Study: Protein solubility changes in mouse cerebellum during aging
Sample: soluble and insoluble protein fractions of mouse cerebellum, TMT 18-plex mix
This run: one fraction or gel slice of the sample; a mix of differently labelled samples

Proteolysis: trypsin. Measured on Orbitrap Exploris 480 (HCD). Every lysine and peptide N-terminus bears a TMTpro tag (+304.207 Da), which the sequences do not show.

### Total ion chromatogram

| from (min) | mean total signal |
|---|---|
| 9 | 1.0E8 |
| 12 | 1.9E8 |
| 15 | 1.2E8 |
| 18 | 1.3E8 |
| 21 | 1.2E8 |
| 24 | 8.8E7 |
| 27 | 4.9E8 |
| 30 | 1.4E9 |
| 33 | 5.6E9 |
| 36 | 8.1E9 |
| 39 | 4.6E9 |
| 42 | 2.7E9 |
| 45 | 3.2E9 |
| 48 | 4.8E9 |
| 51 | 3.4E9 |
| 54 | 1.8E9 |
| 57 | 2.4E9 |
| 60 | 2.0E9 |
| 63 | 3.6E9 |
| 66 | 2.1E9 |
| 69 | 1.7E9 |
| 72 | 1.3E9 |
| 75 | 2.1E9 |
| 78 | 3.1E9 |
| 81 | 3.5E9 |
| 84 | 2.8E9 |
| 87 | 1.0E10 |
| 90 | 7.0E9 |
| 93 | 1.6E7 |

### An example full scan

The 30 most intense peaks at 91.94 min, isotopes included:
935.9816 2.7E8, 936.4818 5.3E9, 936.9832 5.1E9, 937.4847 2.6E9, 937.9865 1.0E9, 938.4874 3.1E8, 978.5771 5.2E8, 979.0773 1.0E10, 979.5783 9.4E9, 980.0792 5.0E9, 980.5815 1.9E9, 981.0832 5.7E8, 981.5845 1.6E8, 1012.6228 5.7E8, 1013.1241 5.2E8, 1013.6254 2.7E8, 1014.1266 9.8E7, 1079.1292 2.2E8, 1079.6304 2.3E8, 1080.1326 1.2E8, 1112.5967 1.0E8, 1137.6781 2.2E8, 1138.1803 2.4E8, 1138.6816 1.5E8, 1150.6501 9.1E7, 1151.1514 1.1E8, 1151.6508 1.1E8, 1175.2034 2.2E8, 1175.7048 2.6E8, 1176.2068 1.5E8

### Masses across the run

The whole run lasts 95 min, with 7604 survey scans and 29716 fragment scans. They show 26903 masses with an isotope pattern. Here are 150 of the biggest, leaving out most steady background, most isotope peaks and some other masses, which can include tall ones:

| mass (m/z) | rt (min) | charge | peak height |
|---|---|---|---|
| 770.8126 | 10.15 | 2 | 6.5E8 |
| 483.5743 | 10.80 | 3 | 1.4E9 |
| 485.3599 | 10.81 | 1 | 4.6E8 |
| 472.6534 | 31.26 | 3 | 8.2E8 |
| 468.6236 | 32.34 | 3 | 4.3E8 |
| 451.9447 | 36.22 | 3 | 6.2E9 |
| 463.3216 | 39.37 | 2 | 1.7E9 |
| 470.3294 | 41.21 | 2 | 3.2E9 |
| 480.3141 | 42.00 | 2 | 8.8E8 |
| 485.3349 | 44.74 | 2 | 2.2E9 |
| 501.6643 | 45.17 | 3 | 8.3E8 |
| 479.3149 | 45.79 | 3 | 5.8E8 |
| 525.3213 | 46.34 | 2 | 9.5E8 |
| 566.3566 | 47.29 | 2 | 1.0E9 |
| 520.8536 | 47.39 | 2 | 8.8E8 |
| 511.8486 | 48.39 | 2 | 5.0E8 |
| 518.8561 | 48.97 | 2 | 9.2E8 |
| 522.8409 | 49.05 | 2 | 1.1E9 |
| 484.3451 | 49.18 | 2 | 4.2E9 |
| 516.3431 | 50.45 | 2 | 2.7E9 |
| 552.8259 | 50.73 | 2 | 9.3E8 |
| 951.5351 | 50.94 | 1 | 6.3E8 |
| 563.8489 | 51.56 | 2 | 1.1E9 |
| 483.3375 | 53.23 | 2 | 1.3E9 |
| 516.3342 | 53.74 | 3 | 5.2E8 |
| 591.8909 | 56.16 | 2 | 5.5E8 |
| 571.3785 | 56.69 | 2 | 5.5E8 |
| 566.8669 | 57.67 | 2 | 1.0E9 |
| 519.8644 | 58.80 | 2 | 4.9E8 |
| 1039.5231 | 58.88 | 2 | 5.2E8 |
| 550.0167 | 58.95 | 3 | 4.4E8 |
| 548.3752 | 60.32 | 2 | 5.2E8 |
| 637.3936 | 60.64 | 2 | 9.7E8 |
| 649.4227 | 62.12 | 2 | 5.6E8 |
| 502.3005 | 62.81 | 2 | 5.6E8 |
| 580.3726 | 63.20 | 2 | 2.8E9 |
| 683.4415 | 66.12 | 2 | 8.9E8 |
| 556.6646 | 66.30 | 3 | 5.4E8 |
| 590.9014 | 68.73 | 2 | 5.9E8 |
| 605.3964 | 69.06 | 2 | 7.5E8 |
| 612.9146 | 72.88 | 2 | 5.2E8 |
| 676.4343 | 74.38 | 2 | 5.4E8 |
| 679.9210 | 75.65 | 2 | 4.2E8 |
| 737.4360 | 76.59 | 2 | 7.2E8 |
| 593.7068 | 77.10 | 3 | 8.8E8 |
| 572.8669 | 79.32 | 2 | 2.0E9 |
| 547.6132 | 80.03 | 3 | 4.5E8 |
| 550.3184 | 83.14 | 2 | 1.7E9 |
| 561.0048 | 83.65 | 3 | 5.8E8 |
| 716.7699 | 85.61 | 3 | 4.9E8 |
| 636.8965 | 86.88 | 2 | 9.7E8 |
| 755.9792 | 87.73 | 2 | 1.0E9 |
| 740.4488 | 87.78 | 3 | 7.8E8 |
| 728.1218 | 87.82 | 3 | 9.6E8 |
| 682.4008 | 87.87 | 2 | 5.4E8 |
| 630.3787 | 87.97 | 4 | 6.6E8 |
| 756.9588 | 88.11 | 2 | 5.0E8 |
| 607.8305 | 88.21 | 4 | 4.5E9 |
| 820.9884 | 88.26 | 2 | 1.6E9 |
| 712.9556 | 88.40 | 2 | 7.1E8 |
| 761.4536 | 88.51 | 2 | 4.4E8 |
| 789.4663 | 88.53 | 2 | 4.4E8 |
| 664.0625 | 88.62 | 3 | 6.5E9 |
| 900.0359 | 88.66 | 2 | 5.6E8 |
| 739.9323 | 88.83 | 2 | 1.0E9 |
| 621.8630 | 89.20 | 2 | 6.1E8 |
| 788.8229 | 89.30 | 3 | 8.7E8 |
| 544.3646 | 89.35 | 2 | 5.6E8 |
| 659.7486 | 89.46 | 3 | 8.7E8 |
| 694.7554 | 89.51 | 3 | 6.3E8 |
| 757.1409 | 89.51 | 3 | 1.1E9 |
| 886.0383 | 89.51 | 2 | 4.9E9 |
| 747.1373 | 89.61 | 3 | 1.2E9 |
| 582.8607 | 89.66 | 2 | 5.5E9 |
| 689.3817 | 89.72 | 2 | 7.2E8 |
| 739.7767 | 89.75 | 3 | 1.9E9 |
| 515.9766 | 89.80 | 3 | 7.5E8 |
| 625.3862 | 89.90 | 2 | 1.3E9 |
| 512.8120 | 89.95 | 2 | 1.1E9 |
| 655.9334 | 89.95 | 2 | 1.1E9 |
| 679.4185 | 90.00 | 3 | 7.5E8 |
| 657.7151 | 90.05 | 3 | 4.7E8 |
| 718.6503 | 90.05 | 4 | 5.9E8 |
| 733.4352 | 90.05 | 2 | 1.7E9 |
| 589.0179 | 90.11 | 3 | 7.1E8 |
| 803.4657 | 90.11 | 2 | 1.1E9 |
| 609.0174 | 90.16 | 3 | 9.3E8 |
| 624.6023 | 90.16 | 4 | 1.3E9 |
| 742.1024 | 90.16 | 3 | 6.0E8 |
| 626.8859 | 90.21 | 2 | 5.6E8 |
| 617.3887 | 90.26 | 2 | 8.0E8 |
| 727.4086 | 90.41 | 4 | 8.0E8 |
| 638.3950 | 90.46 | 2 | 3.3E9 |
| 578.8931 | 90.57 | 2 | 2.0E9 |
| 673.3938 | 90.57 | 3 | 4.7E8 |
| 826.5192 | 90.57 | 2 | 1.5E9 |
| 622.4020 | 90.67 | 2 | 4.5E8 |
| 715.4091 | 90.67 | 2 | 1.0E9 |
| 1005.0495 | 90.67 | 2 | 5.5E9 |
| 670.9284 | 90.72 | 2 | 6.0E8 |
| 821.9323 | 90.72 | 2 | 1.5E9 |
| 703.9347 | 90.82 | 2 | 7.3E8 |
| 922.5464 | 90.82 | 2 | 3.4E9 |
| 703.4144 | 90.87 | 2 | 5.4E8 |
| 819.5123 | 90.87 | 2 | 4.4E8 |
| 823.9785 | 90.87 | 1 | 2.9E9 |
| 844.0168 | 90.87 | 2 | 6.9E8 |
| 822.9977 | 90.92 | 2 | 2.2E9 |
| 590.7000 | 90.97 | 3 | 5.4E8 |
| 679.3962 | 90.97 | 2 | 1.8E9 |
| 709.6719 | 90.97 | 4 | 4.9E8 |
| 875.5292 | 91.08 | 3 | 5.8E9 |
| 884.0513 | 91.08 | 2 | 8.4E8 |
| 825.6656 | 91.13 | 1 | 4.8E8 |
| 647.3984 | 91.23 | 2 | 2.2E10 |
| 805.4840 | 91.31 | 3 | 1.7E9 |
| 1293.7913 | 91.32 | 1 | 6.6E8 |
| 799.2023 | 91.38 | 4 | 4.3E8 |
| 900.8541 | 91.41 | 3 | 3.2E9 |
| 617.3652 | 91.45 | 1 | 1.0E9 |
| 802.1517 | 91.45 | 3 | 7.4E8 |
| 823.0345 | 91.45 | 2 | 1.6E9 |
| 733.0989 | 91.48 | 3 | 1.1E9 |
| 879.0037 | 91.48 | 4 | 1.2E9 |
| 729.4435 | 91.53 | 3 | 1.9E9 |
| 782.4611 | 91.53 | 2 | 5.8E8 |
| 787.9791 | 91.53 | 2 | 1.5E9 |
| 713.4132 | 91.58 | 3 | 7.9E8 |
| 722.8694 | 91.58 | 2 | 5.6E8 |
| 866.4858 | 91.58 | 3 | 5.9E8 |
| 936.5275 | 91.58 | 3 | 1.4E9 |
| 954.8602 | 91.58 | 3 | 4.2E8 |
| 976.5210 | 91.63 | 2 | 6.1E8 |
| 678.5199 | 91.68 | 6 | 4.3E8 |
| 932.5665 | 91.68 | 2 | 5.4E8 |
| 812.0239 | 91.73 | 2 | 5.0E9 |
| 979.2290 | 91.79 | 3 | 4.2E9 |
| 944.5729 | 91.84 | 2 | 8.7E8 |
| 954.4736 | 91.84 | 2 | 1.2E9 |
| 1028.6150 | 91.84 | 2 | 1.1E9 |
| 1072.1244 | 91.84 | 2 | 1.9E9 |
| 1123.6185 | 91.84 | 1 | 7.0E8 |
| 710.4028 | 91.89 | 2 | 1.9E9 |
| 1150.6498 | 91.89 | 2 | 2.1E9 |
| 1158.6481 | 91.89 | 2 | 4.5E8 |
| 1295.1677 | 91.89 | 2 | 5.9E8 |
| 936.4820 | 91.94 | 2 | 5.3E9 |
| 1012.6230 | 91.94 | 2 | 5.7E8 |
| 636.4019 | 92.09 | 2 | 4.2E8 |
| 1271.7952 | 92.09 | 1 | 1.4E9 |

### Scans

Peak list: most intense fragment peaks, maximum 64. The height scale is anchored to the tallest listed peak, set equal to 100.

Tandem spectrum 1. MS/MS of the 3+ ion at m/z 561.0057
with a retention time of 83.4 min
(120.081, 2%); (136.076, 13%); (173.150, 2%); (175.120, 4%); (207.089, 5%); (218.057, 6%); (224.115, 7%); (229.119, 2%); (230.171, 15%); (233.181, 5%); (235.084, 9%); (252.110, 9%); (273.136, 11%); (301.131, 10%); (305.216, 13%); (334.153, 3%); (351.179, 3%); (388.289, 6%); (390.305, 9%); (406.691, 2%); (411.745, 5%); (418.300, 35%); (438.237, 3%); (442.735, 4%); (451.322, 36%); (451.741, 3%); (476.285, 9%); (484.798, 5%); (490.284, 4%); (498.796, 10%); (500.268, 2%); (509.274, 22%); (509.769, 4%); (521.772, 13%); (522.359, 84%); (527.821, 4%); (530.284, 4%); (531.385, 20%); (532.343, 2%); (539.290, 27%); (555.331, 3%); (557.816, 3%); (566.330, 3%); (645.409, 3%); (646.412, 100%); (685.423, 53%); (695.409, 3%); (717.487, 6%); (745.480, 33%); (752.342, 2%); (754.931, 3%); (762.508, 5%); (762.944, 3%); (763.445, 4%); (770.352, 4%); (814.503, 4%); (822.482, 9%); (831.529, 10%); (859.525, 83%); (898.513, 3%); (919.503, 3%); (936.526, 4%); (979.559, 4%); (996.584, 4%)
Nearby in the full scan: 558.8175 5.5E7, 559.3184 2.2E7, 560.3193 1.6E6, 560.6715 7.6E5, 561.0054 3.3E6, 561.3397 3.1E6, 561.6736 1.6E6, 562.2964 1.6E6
Identified fragments: 451.322: y1 +K, 522.359: y2 +A, 685.423: y3 +Y, 822.482: y4 +H, 411.745: y4++, 936.526: y5 +N, 418.300: b1 +L, 531.385: b2 +I, 646.412: b3 +D, 745.480: b4 +V, 859.525: b5 +N, 996.584: b6 +H, 498.796: b6++, 919.503: y5-NH3, 979.559: b6-NH3, 490.284: b6-NH3++, 390.305: a1, 717.487: a4, 831.529: a5, 555.331: prec-NH3+++, 224.115: internal NH-CO, 229.119: internal ID, 252.110: internal NH, 273.136: internal HY-CO, 301.131: internal HY, 351.179: internal VNH, 136.076: imm. Y, 305.216: cleaved tag
Best candidate: LIDVNHYAK
Match confidence: 99%
Protein: Spectrin alpha chain, non-erythrocytic 1 (Sptan1, P16546)

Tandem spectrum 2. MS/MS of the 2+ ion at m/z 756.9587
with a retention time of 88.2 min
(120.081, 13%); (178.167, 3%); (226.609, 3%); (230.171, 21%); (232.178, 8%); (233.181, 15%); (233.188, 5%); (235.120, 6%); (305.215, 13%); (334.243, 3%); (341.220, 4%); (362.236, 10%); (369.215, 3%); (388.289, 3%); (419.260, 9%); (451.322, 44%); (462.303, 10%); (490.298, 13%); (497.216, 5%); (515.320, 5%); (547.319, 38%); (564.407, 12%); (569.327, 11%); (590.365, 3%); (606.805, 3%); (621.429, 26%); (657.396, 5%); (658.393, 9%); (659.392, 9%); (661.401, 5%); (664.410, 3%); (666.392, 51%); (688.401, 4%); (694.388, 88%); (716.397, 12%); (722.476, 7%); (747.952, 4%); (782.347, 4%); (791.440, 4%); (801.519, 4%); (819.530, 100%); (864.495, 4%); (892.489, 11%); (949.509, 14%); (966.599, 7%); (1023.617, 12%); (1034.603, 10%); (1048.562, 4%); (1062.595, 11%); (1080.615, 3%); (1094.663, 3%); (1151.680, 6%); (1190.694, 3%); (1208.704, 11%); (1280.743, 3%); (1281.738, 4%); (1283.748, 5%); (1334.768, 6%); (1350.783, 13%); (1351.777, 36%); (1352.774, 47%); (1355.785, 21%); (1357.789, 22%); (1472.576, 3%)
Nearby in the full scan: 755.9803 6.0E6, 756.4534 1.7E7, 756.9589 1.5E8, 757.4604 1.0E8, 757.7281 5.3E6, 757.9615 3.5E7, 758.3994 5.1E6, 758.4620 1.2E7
Identified fragments: 451.322: y1 +K, 564.407: y2 +L, 621.429: y3 +G, 722.476: y4 +T, 819.530: y5 +P, 966.599: y6 +F, 1023.617: y7 +G, 1094.663: y8 +A, 1151.680: y9 +G, 362.236: b1 +G, 419.260: b2 +G, 490.298: b3 +A, 547.319: b4 +G, 694.388: b5 +F, 791.440: b6 +P, 892.489: b7 +T, 949.509: b8 +G, 1062.595: b9 +L, 801.519: y5-H2O, 334.243: a1, 462.303: a3, 666.392: a5, 864.495: a7, 1034.603: a9, 747.952: prec-H2O++, 369.215: internal PTGL, 120.081: imm. F, 305.215: cleaved tag
Best candidate: GGAGFPTGLK
Match confidence: 99%
Protein: NADH dehydrogenase [ubiquinone] flavoprotein 1, mitochondrial (Ndufv1, Q91YT0)

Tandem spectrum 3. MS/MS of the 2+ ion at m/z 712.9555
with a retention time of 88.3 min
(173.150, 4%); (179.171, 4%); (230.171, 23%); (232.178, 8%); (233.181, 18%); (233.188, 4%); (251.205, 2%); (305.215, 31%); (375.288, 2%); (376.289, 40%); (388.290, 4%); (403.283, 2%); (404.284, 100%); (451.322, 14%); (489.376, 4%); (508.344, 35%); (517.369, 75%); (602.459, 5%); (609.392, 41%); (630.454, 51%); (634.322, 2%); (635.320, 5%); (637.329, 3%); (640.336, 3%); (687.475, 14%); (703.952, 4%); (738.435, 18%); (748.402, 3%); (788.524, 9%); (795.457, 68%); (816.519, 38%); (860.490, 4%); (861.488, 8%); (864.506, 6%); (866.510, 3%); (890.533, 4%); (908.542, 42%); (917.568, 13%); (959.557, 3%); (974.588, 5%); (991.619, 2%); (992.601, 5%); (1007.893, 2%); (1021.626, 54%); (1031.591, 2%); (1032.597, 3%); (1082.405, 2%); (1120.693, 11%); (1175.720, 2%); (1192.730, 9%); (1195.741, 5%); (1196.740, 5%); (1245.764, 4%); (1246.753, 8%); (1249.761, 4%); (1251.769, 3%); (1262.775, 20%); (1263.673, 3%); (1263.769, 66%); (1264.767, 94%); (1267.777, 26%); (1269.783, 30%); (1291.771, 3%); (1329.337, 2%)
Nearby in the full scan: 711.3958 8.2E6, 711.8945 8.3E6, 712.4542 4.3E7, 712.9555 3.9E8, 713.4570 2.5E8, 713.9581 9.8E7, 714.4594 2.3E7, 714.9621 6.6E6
Identified fragments: 451.322: y1 +K, 508.344: y2 +G, 609.392: y3 +T, 738.435: y4 +E, 795.457: y5 +G, 908.542: y6 +L, 1021.626: y7 +L, 404.284: b1 +V, 517.369: b2 +L, 630.454: b3 +L, 687.475: b4 +G, 816.519: b5 +E, 917.568: b6 +T, 974.588: b7 +G, 890.533: y6-H2O, 376.289: a1, 489.376: a2, 602.459: a3, 788.524: a5, 703.952: prec-H2O++, 305.215: cleaved tag
Best candidate: VLLGETGK
Match confidence: 99%
Protein: Small ribosomal subunit protein uS17 (Rps11, P62281)

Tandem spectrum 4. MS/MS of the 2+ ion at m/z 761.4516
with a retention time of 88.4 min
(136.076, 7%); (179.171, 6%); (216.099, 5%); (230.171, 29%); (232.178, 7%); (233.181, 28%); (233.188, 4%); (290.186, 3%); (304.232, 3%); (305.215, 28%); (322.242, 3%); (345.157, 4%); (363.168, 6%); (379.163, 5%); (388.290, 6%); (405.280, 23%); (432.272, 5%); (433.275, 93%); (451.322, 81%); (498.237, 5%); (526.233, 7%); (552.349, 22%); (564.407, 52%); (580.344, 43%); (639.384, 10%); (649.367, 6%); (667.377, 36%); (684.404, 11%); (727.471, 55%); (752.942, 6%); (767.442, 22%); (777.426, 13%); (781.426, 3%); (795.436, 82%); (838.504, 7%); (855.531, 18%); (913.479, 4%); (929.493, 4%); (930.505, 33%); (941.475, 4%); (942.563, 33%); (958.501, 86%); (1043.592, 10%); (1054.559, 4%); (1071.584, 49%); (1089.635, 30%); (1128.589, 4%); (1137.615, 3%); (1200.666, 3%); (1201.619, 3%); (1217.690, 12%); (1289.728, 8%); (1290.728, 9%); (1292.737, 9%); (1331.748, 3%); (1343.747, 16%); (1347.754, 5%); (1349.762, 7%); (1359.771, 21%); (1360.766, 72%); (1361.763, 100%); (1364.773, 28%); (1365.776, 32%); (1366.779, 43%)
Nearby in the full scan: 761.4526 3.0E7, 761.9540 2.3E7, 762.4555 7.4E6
Identified fragments: 451.322: y1 +K, 564.407: y2 +I, 727.471: y3 +Y, 855.531: y4 +Q, 942.563: y5 +S, 1089.635: y6 +F, 433.275: b1 +Q, 580.344: b2 +F, 667.377: b3 +S, 795.436: b4 +Q, 958.501: b5 +Y, 1071.584: b6 +I, 838.504: y4-NH3, 649.367: b3-H2O, 777.426: b4-H2O, 941.475: b5-NH3, 1054.559: b6-NH3, 405.280: a1, 552.349: a2, 639.384: a3, 767.442: a4, 930.505: a5, 1043.592: a6, 752.942: prec-NH3++, 216.099: internal SQ, 345.157: internal FSQ-H2O, 363.168: internal FSQ, 379.163: internal SQY, 526.233: internal FSQY, 136.076: imm. Y, 305.215: cleaved tag
Best candidate: QFSQYIK
Match confidence: 99%
Protein: Large ribosomal subunit protein uL18 (Rpl5, P47962)

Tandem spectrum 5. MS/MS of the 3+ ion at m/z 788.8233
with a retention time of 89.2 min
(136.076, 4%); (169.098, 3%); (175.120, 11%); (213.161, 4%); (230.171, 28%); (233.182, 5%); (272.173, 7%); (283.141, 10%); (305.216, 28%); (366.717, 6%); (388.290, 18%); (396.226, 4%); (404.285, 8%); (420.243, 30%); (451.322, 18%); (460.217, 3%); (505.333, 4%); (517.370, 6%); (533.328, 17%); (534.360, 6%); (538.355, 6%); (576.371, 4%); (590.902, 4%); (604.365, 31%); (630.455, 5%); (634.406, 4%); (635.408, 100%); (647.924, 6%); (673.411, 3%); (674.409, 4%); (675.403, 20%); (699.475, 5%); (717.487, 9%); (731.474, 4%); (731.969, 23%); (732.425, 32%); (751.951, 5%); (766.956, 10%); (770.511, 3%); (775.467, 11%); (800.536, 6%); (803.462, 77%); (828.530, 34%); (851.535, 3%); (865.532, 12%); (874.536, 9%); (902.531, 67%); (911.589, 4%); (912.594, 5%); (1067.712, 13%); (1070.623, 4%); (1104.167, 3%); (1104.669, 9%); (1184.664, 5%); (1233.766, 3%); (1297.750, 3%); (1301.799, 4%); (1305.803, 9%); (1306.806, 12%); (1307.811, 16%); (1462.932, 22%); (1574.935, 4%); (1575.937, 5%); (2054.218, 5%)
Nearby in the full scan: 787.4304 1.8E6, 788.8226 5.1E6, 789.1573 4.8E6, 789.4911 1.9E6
Identified fragments: 451.322: y1 +K, 538.355: y2 +S, 635.408: y3 +P, 1067.712: y4 +K, 534.360: y4++, 590.902: y5++ +L, 647.924: y6++ +N, 1462.932: y8 +PA, 731.969: y8++, 420.243: b1 +D, 533.328: b2 +L, 604.365: b3 +A, 675.403: b4 +A, 732.425: b5 +G, 803.462: b6 +A, 902.531: b7 +V, 1070.623: b9 +PA, 1184.664: b10 +N, 1297.750: b11 +L, 865.532: b12++ +K, 505.333: a2, 576.371: a3, 775.467: a6, 874.536: a7, 169.098: internal PA, 283.141: internal PAN, 396.226: internal PANL, 731.474: internal ANLK, 828.530: internal PANLK, 305.216: cleaved tag
Best candidate: DLAAGAVPANLKPSK
Match confidence: 99%
Protein: Microtubule-associated protein 1A (Map1a, Q9QYR6)

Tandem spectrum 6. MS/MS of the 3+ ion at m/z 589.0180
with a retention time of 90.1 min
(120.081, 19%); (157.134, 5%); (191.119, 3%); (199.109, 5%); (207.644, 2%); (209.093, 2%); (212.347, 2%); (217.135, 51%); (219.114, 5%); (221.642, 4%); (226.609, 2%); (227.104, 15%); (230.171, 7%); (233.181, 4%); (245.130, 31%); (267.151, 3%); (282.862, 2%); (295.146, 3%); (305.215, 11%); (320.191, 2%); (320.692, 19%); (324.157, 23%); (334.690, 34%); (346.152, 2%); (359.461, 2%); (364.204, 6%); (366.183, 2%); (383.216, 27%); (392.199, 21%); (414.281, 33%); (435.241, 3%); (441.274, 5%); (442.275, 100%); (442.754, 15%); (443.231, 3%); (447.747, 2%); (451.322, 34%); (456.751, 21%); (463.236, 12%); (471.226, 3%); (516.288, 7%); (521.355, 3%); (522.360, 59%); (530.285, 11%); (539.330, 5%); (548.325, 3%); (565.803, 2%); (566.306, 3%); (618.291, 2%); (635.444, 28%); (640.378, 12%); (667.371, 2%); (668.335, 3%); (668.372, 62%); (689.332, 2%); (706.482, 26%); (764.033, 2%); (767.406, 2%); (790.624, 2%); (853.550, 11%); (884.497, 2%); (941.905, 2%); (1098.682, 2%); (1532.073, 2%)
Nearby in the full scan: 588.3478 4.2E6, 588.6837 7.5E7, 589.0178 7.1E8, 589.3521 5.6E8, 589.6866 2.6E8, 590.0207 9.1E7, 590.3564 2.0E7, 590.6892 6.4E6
Identified fragments: 451.322: y1 +K, 522.360: y2 +A, 635.444: y3 +L, 706.482: y4 +A, 853.550: y5 +F, 442.275: b1 +H, 221.642: b1++, 539.330: b2 +P, 668.372: b3 +E, 334.690: b3++, 383.216: b4++ +P, 456.751: b5++ +F, 530.285: b6++ +F, 565.803: b7++ +A, 447.747: b5-H2O++, 414.281: a1, 640.378: a3, 191.119: internal FA-CO, 199.109: internal PE-CO, 209.093: internal PE-H2O, 217.135: internal PF-CO, 219.114: internal FA, 227.104: internal PE, 245.130: internal PF, 267.151: internal FF-CO, 295.146: internal FF, 324.157: internal PEP, 366.183: internal FFA, 392.199: internal PFF, 463.236: internal PFFA, 471.226: internal PEPF, 689.332: internal PEPFFA, 120.081: imm. F, 305.215: cleaved tag
Best candidate: HPEPFFALAK
Match confidence: 99%
Protein: NAD-dependent protein deacetylase sirtuin-2 (Sirt2, Q8VDQ8)

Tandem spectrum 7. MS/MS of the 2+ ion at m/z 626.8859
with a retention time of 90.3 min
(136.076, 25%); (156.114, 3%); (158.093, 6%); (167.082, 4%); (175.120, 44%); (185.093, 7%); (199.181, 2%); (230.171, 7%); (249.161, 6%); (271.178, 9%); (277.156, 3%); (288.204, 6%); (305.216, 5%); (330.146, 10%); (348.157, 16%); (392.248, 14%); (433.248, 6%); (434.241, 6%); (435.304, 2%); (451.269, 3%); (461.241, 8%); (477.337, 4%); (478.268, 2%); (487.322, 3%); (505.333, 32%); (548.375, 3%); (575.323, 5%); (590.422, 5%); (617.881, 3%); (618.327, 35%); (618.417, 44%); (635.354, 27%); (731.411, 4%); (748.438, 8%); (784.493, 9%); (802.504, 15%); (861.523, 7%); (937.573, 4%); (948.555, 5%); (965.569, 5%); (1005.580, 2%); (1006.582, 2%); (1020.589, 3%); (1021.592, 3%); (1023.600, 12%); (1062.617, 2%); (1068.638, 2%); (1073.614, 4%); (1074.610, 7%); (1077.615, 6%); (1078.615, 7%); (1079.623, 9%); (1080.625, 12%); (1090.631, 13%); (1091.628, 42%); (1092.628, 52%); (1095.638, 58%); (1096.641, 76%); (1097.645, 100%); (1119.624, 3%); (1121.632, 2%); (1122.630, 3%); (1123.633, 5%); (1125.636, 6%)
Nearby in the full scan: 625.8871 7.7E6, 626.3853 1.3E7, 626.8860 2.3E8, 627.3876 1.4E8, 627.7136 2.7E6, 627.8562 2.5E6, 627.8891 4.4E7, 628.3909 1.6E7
Identified fragments: 175.120: y1 +R, 288.204: y2 +I, 451.269: y3 +Y, 635.354: y5 +PS, 748.438: y6 +I, 861.523: y7 +L, 392.248: b1 +S, 505.333: b2 +L, 618.417: b3 +I, 802.504: b5 +PS, 965.569: b6 +Y, 158.093: y1-NH3, 271.178: y2-NH3, 434.241: y3-NH3, 618.327: y5-NH3, 731.411: y6-NH3, 487.322: b2-H2O, 784.493: b5-H2O, 477.337: a2, 590.422: a3, 937.573: a6, 617.881: prec-H2O++, 330.146: internal PSY-H2O, 348.157: internal PSY, 461.241: internal IPSY, 136.076: imm. Y, 305.216: cleaved tag
Best candidate: SLIPSYIR
Match confidence: 99%
Protein: Ras-related protein Rab-6A (Rab6a, P35279) (or a close relative)

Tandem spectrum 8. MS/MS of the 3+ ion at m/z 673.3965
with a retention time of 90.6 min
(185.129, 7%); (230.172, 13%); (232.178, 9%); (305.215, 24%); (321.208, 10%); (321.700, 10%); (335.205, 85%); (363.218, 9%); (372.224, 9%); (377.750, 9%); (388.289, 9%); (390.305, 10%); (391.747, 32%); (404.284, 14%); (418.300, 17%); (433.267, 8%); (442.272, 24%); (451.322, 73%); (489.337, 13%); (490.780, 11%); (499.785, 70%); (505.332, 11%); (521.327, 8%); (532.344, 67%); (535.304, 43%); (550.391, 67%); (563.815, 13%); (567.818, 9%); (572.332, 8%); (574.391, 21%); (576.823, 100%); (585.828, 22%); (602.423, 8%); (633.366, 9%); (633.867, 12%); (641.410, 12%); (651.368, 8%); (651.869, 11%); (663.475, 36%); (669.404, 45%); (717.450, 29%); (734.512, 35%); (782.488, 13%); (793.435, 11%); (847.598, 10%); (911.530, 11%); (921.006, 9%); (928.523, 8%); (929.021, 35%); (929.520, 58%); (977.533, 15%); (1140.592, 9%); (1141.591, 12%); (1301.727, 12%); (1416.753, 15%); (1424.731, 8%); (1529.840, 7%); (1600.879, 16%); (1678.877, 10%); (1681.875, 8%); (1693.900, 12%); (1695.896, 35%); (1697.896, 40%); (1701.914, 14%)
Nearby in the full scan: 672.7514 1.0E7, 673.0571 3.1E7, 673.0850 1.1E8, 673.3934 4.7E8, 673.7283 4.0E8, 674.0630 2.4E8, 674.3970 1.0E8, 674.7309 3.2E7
Identified fragments: 451.322: y1 +K, 521.327: y6++, 1301.727: y8 +ME, 651.368: y8++, 1416.753: y9 +D, 1529.840: y10 +L, 1600.879: y11 +A, 418.300: b1 +L, 489.337: b2 +A, 602.423: b3 +L, 717.450: b4 +D, 977.533: b6 +ME, 911.530: y5-NH3, 390.305: a1, 305.215: cleaved tag, 651.869: y8++ M+1
Best candidate: LALDMEISAYRK
Match confidence: 99%
Protein: Lamin-B2 (Lmnb2, P21619) (or a close relative)

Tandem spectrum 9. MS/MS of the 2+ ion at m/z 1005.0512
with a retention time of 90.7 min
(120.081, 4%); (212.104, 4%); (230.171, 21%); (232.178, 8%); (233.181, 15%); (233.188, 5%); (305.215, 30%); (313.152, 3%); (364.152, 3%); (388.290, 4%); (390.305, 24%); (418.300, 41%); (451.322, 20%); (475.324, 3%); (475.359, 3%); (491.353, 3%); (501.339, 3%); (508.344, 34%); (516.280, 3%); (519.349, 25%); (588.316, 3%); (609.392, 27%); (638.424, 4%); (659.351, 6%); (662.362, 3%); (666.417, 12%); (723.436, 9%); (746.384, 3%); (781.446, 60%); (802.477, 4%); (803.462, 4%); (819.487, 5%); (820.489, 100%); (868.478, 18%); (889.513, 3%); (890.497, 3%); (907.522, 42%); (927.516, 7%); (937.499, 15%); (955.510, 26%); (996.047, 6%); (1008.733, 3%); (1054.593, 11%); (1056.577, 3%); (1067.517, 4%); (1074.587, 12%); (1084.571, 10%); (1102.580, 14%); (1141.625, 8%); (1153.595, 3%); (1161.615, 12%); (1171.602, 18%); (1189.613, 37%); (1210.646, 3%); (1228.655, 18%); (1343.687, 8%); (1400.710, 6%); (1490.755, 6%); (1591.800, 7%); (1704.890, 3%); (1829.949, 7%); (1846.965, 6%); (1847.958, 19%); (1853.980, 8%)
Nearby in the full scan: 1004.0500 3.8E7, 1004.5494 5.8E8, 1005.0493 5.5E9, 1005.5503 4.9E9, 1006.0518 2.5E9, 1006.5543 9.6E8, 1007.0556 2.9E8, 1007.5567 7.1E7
Identified fragments: 451.322: y1 +K, 508.344: y2 +G, 609.392: y3 +T, 723.436: y4 +N, 820.489: y5 +P, 907.522: y6 +S, 1054.593: y7 +F, 1141.625: y8 +S, 1228.655: y9 +S, 1343.687: y10 +D, 1490.755: y11 +F, 1591.800: y12 +T, 418.300: b1 +L, 519.349: b2 +T, 666.417: b3 +F, 781.446: b4 +D, 868.478: b5 +S, 955.510: b6 +S, 1102.580: b7 +F, 1189.613: b8 +S, 1400.710: b10 +PN, 802.477: y5-H2O, 803.462: y5-NH3, 889.513: y6-H2O, 890.497: y6-NH3, 1210.646: y9-H2O, 501.339: b2-H2O, 937.499: b6-H2O, 1084.571: b7-H2O, 1171.602: b8-H2O, 390.305: a1, 491.353: a2, 638.424: a3, 927.516: a6, 1074.587: a7, 1161.615: a8, 996.047: prec-H2O++, 212.104: internal PN, 313.152: internal PNT, 364.152: internal TFD, 120.081: imm. F, 305.215: cleaved tag
Best candidate: LTFDSSFSPNTGK
Match confidence: 99%
Protein: Non-selective voltage-gated ion channel VDAC1 (Vdac1, Q60932)

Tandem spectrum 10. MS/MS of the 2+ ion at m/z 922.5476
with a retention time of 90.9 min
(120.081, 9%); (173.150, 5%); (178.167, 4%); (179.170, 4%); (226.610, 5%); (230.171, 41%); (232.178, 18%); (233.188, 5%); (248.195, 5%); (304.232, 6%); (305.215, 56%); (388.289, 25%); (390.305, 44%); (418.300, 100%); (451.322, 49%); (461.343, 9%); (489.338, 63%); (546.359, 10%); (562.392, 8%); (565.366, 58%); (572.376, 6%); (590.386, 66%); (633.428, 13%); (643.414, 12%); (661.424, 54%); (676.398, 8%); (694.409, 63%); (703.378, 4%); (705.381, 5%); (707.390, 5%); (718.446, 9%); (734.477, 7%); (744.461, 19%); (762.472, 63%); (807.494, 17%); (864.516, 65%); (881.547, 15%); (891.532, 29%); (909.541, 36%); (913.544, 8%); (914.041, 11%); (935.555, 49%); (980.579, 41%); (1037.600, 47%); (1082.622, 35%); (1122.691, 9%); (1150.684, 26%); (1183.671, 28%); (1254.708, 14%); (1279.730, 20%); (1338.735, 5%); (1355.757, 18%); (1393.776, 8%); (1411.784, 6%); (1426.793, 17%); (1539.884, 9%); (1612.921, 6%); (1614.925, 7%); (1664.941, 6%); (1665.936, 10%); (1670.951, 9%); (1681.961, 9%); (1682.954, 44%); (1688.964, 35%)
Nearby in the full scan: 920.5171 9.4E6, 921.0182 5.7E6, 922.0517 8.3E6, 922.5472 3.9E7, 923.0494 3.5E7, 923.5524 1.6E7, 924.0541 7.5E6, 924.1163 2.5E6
Identified fragments: 451.322: y1 +K, 565.366: y2 +N, 694.409: y3 +E, 807.494: y4 +I, 864.516: y5 +G, 935.555: y6 +A, 1082.622: y7 +F, 1183.671: y8 +T, 1254.708: y9 +A, 1355.757: y10 +T, 1426.793: y11 +A, 418.300: b1 +L, 489.338: b2 +A, 590.386: b3 +T, 661.424: b4 +A, 762.472: b5 +T, 909.541: b6 +F, 980.579: b7 +A, 1037.600: b8 +G, 1150.684: b9 +I, 1279.730: b10 +E, 1393.776: b11 +N, 676.398: y3-H2O, 1338.735: y10-NH3, 705.381: y11-NH3++, 572.376: b3-H2O, 643.414: b4-H2O, 744.461: b5-H2O, 891.532: b6-H2O, 390.305: a1, 461.343: a2, 562.392: a3, 633.428: a4, 734.477: a5, 881.547: a6, 1122.691: a9, 913.544: prec-H2O++, 914.041: prec-NH3++, 120.081: imm. F, 305.215: cleaved tag
Best candidate: LATATFAGIENK
Match confidence: 99%
Protein: Electrogenic aspartate/glutamate antiporter SLC25A12, mitochondrial (Slc25a12, Q8BH59)

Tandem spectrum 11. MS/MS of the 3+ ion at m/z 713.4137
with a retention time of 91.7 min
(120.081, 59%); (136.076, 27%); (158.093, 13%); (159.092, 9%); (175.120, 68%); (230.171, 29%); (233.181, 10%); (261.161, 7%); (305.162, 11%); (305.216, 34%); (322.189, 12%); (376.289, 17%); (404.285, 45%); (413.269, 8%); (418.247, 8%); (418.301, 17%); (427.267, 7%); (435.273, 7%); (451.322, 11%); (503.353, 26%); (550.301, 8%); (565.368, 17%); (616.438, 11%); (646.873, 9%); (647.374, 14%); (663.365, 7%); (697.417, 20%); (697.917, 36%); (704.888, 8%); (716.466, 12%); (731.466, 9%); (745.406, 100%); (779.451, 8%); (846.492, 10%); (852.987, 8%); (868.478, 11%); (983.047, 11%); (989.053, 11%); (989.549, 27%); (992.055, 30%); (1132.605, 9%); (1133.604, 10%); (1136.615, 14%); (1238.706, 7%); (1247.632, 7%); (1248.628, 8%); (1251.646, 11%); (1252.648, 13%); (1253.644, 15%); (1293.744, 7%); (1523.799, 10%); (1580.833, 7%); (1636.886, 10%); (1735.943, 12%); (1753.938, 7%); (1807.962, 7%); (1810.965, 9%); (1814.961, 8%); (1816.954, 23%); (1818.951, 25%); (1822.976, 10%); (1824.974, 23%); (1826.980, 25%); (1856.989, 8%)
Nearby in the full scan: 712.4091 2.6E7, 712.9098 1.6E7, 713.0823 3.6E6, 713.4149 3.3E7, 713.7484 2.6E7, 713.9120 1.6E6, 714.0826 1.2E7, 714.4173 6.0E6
Identified fragments: 175.120: y1 +R, 322.189: y2 +F, 435.273: y3 +L, 745.406: y5 +YF, 646.873: y7++ +KD, 404.285: b1 +V, 503.353: b2 +V, 616.438: b3 +L, 731.466: b4 +D, 846.492: b5 +D, 697.417: b7++ +KD, 158.093: y1-NH3, 305.162: y2-NH3, 418.247: y3-NH3, 376.289: a1, 261.161: internal FL, 663.365: internal DDK, 120.081: imm. F, 136.076: imm. Y, 305.216: cleaved tag, 647.374: y7++ M+1
Best candidate: VVLDDKDYFLFR
Match confidence: 99%
Protein: 10 kDa heat shock protein, mitochondrial (Hspe1, Q64433)

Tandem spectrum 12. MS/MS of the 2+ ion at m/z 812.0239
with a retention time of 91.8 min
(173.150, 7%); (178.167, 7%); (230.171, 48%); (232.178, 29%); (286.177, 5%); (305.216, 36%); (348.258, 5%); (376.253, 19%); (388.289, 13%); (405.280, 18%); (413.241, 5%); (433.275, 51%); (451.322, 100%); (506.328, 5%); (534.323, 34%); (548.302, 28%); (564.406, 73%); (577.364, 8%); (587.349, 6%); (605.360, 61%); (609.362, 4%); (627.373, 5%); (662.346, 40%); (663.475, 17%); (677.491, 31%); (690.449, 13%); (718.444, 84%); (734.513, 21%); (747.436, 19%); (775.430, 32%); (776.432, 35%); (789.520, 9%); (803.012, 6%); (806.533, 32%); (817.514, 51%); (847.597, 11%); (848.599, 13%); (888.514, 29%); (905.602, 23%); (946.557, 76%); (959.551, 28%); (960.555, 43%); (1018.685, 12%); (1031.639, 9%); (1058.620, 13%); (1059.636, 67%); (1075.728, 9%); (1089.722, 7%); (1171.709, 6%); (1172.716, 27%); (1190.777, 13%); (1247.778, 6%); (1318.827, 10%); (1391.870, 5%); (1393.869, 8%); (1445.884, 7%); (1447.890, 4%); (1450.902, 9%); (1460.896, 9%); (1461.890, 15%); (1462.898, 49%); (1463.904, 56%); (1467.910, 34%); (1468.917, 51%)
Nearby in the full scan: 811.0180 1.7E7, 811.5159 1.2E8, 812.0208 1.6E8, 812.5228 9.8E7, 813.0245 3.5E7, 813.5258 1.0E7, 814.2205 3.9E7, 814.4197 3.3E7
Identified fragments: 451.322: y1 +K, 564.406: y2 +L, 677.491: y3 +L, 806.533: y4 +E, 905.602: y5 +V, 1018.685: y6 +L, 1089.722: y7 +A, 1190.777: y8 +T, 433.275: b1 +Q, 534.323: b2 +T, 605.360: b3 +A, 718.444: b4 +L, 817.514: b5 +V, 946.557: b6 +E, 1059.636: b7 +L, 1172.716: b8 +L, 587.349: b3-H2O, 405.280: a1, 506.328: a2, 577.364: a3, 690.449: a4, 789.520: a5, 803.012: prec-H2O++, 286.177: internal TAL, 413.241: internal ALVE, 305.216: cleaved tag
Best candidate: QTALVELLK
Match confidence: 99%
Protein: Albumin (ALB, P02769, Bos taurus), a common contaminant

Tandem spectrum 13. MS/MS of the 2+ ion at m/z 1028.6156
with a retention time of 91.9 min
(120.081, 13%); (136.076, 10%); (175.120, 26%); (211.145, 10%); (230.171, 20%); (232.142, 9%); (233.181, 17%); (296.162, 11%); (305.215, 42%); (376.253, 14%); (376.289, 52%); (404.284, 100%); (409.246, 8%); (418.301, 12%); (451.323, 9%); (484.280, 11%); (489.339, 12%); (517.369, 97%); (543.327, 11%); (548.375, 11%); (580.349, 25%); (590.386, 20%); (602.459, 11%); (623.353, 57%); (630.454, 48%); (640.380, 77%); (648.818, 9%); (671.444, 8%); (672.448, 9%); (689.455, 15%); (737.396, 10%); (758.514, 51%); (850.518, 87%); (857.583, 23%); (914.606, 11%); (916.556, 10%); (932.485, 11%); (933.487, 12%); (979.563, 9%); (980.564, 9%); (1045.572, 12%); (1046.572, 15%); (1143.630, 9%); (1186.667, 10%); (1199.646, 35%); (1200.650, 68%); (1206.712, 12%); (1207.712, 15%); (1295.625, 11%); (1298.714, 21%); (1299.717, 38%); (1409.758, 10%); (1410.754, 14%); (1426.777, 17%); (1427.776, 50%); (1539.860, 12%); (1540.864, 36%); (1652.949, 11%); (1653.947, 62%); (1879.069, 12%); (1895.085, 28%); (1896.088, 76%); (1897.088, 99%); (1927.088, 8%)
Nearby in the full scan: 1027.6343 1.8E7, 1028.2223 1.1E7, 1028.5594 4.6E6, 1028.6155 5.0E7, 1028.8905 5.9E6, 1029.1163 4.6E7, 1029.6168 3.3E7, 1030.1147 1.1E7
Identified fragments: 175.120: y1 +R, 232.142: y2 +G, 543.327: y5 +PTI, 640.380: y6 +P, 850.518: y8 +PL, 979.563: y9 +E, 1199.646: y11 +GY, 1298.714: y12 +V, 1426.777: y13 +Q, 1539.860: y14 +I, 1652.949: y15 +L, 404.284: b1 +V, 517.369: b2 +L, 630.454: b3 +I, 758.514: b4 +Q, 857.583: b5 +V, 914.606: b6 +G, 1206.712: b8 +YE, 623.353: y6-NH3, 1409.758: y13-NH3, 376.289: a1, 602.459: a3, 211.145: internal PL, 296.162: internal PPT, 409.246: internal LPPT, 136.076: imm. Y, 305.215: cleaved tag, 980.564: y9 M+1, 1207.712: b8 M+1, 1410.754: y13-NH3 M+1
Best candidate: VLIQVGYEPLPPTIGR
Match confidence: 99%
Protein: Mitochondrial carrier homolog 2 (Mtch2, Q791V5)

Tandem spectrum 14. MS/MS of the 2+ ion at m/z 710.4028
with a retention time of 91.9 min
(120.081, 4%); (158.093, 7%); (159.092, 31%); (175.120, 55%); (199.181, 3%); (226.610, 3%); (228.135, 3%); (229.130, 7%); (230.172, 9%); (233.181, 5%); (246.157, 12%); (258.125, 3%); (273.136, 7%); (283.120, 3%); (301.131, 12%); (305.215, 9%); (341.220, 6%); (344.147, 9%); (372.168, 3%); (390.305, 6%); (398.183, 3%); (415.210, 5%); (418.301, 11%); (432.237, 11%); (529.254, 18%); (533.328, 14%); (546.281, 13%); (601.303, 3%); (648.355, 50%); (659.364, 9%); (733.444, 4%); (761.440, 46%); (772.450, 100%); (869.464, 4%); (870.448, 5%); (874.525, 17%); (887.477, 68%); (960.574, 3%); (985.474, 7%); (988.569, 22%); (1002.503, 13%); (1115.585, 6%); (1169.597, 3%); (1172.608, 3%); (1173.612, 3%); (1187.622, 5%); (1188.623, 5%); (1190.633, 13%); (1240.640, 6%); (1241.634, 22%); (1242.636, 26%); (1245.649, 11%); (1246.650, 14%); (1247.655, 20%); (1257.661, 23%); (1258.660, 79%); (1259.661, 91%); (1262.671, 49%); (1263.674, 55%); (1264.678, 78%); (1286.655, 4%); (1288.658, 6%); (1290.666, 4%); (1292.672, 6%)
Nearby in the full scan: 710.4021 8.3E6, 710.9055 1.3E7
Identified fragments: 175.120: y1 +R, 246.157: y2 +A, 432.237: y3 +W, 546.281: y4 +N, 659.364: y5 +I, 772.450: y6 +L, 887.477: y7 +D, 1002.503: y8 +D, 418.301: b1 +L, 533.328: b2 +D, 648.355: b3 +D, 761.440: b4 +L, 874.525: b5 +I, 988.569: b6 +N, 158.093: y1-NH3, 229.130: y2-NH3, 415.210: y3-NH3, 529.254: y4-NH3, 869.464: y7-H2O, 870.448: y7-NH3, 985.474: y8-NH3, 390.305: a1, 733.444: a4, 960.574: a6, 228.135: internal IN, 258.125: internal WA, 273.136: internal NW-CO, 301.131: internal NW, 341.220: internal LIN, 344.147: internal DDL, 372.168: internal NWA, 159.092: imm. W, 305.215: cleaved tag
Best candidate: LDDLINWAR
Match confidence: 99%
Protein: NADH dehydrogenase [ubiquinone] iron-sulfur protein 7, mitochondrial (Ndufs7, Q9DC70)

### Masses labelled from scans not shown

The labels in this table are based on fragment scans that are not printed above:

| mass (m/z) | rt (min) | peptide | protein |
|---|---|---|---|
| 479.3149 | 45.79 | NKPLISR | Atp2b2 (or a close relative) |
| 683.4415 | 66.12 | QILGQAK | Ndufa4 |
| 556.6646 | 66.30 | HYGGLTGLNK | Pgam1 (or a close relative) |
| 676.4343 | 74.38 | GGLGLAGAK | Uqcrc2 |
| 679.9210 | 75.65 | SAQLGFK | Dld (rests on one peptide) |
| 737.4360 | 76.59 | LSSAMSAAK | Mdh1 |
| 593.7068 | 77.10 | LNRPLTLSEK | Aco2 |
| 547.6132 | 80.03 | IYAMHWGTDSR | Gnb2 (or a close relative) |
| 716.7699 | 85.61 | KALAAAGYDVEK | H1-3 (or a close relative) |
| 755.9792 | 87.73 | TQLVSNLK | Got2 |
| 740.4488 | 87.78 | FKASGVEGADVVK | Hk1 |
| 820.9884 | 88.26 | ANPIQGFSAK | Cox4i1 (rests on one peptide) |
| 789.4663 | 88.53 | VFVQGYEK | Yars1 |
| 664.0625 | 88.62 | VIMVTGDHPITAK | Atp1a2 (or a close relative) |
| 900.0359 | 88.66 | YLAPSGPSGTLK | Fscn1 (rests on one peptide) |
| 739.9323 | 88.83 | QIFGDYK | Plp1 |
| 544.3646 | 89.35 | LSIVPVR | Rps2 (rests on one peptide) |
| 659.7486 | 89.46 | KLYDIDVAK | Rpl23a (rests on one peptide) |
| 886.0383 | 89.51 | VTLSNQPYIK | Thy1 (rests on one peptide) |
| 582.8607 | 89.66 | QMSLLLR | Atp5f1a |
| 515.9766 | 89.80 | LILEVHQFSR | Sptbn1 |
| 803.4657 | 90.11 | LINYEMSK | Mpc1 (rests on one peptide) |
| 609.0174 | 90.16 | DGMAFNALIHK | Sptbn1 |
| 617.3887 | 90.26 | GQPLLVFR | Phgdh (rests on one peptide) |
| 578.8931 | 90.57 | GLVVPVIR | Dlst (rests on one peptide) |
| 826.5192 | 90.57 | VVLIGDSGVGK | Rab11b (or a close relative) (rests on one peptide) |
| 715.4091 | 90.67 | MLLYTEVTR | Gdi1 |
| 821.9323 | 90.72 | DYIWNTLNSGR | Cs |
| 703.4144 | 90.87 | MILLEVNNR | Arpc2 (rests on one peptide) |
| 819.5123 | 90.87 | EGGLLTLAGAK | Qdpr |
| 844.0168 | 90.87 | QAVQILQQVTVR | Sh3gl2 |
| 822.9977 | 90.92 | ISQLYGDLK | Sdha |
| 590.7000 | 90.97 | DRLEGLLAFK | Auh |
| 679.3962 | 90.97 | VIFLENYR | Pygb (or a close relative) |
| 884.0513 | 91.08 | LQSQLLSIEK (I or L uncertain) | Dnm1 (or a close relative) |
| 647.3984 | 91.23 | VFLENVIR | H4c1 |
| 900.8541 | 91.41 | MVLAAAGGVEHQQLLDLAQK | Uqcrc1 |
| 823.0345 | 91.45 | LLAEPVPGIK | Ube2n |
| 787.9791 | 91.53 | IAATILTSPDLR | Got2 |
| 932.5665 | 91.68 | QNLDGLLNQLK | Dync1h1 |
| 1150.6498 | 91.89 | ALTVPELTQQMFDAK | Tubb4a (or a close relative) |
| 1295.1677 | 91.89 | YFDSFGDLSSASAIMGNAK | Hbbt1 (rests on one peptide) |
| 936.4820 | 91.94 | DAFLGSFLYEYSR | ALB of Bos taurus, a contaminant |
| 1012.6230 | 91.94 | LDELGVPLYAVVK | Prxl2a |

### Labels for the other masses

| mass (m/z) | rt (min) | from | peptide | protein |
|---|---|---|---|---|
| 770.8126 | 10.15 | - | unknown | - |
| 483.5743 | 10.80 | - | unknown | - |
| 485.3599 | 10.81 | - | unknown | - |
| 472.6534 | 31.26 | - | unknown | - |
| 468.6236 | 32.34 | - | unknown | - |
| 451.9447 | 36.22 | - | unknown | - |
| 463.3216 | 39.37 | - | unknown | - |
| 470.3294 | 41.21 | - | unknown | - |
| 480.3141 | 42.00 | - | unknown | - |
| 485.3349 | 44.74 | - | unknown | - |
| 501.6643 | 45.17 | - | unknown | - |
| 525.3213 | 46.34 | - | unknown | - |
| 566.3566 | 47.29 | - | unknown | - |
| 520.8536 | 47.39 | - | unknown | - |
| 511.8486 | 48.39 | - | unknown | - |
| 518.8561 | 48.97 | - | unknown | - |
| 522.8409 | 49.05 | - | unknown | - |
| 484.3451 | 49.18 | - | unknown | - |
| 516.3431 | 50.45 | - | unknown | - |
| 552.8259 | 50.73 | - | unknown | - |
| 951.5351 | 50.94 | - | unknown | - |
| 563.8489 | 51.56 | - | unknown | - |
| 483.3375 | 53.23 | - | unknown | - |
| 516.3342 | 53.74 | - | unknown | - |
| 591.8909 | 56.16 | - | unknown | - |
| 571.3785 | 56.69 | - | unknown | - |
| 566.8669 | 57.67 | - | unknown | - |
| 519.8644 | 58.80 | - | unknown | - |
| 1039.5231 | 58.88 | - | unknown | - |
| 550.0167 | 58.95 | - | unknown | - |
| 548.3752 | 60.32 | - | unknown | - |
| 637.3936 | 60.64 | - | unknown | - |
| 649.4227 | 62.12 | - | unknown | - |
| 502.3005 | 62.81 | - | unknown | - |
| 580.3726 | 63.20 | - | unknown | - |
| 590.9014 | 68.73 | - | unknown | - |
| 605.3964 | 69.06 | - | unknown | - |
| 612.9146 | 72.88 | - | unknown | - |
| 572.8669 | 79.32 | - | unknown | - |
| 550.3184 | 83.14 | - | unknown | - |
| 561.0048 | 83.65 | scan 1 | LIDVNHYAK | Sptan1 |
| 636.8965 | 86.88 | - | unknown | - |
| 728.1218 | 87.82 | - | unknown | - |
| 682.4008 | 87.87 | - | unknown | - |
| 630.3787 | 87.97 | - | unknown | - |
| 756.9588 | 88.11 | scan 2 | GGAGFPTGLK | Ndufv1 |
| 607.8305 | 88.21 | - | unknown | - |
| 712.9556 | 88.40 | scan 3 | VLLGETGK | Rps11 |
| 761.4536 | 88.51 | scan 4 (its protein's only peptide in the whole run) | QFSQYIK | Rpl5 (rests on one peptide) |
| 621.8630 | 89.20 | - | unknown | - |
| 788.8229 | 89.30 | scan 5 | DLAAGAVPANLKPSK | Map1a |
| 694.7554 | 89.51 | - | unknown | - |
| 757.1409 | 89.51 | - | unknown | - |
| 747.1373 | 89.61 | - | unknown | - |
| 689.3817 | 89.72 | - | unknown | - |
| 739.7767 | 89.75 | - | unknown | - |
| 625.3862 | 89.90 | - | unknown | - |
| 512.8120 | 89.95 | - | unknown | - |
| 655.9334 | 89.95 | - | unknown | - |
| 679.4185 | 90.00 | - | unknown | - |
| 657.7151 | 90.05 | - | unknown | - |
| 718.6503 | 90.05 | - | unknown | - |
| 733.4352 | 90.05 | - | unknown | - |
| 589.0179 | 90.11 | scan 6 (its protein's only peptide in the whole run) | HPEPFFALAK | Sirt2 (rests on one peptide) |
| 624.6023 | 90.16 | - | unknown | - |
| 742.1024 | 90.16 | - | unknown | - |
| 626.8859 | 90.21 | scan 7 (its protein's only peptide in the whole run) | SLIPSYIR | Rab6a (or a close relative) (rests on one peptide) |
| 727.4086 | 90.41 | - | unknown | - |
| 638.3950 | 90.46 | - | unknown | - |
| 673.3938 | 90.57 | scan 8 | LALDMEISAYRK | Lmnb2 (or a close relative) |
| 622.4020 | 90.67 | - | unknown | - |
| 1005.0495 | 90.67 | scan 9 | LTFDSSFSPNTGK | Vdac1 |
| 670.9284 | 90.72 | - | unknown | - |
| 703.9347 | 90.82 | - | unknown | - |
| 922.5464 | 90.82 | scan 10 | LATATFAGIENK | Slc25a12 |
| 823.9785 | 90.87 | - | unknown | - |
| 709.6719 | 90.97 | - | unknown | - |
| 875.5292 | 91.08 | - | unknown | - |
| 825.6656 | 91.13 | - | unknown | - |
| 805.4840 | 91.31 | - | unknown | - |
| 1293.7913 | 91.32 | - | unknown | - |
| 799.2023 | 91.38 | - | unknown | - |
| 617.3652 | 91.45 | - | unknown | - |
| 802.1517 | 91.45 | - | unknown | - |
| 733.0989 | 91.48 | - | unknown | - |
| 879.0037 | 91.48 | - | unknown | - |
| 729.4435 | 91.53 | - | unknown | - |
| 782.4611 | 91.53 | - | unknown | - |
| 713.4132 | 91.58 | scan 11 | VVLDDKDYFLFR | Hspe1 |
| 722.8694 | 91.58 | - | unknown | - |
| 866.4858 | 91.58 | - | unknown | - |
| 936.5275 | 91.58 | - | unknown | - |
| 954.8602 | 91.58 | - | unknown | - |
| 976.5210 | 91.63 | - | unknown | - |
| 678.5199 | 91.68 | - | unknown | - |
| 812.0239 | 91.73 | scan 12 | QTALVELLK | ALB of Bos taurus, a contaminant |
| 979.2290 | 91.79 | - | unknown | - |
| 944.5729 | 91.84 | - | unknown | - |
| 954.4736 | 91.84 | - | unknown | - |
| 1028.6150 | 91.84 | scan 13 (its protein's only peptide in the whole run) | VLIQVGYEPLPPTIGR | Mtch2 (rests on one peptide) |
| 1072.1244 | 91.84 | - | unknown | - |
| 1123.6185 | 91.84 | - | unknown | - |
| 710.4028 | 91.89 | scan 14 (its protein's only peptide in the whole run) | LDDLINWAR | Ndufs7 (rests on one peptide) |
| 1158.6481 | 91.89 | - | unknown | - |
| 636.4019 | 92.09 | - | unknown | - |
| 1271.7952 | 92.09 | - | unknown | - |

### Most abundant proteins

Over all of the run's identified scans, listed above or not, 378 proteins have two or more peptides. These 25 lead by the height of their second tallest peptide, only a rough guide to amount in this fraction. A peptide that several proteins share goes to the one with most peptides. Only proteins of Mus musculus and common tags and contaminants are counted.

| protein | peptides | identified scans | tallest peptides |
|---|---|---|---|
| ATP synthase F(1) complex subunit alpha, mitochondrial (Atp5f1a, Q03265) | 5 | 47 | 5.5E9 5.5E9 2.3E8 |
| Albumin (ALB, P02769, Bos taurus), a common contaminant | 2 | 6 | 5.3E9 5.0E9 |
| Aspartate aminotransferase, mitochondrial (Got2, P05202) | 3 | 8 | 1.5E9 1.0E9 5.5E6 |
| Spectrin beta chain, non-erythrocytic 1 (Sptbn1, Q62261) | 4 | 10 | 9.3E8 7.5E8 1.2E6 |
| Guanine nucleotide-binding protein G(I)/G(S)/G(T) subunit beta-2 (Gnb2, P62880) (or a close relative) | 2 | 131 | 1.3E9 4.5E8 |
| Tubulin beta-4A chain (Tubb4a, Q9D6F9) (or a close relative) | 2 | 4 | 2.1E9 4.0E8 |
| Non-selective voltage-gated ion channel VDAC1 (Vdac1, Q60932) | 3 | 5 | 5.5E9 3.8E8 1.4E8 |
| Hexokinase-1 (Hk1, P17710) | 2 | 12 | 7.8E8 2.4E8 |
| Nucleolin (Ncl, P09405) | 3 | 5 | 3.1E8 2.2E8 1.3E7 |
| Phosphoglycerate mutase 1 (Pgam1, Q9DBJ1) (or a close relative) | 3 | 45 | 5.4E8 2.1E8 2.0E8 |
| Plasma membrane calcium-transporting ATPase 2 (Atp2b2, Q9R0K7) | 4 | 16 | 5.8E8 1.9E8 2.7E7 |
| Cytoplasmic dynein 1 heavy chain 1 (Dync1h1, Q9JHU4) | 3 | 8 | 5.4E8 1.7E8 1.3E7 |
| V-type proton ATPase subunit B, brain isoform (Atp6v1b2, P62814) | 3 | 12 | 3.3E8 1.6E8 9.9E7 |
| Annexin A5 (Anxa5, P48036) | 3 | 5 | 3.4E8 1.5E8 7.3E6 |
| Coronin-1A (Coro1a, O89053) | 3 | 8 | 2.1E8 1.3E8 1.6E7 |
| NADH dehydrogenase [ubiquinone] iron-sulfur protein 2, mitochondrial (Ndufs2, Q91WD5) | 2 | 4 | 5.1E8 1.3E8 |
| Citrate synthase, mitochondrial (Cs, Q9CZU6) | 2 | 2 | 1.5E9 1.2E8 |
| Stress-induced-phosphoprotein 1 (Stip1, Q60864) | 3 | 9 | 2.6E8 1.0E8 2.4E5 |
| Alpha-actinin-4 (Actn4, P57780) | 4 | 6 | 1.4E8 1.0E8 7.9E7 |
| Propionyl-CoA carboxylase alpha chain, mitochondrial (Pcca, Q91ZA3) | 2 | 4 | 1.2E8 1.0E8 |
| Lamin-B2 (Lmnb2, P21619) | 3 | 3 | 4.7E8 8.9E7 0 |
| Syntaxin-binding protein 1 (Stxbp1, O08599) | 3 | 5 | 1.3E8 8.1E7 4.0E7 |
| Transcription factor A, mitochondrial (Tfam, P40630) | 3 | 8 | 2.3E8 7.3E7 4.5E6 |
| Protein disulfide-isomerase A4 (Pdia4, P08003) | 4 | 6 | 1.2E8 7.3E7 2.0E6 |
| Contactin-associated protein 1 (Cntnap1, O54991) | 2 | 12 | 1.5E8 6.9E7 |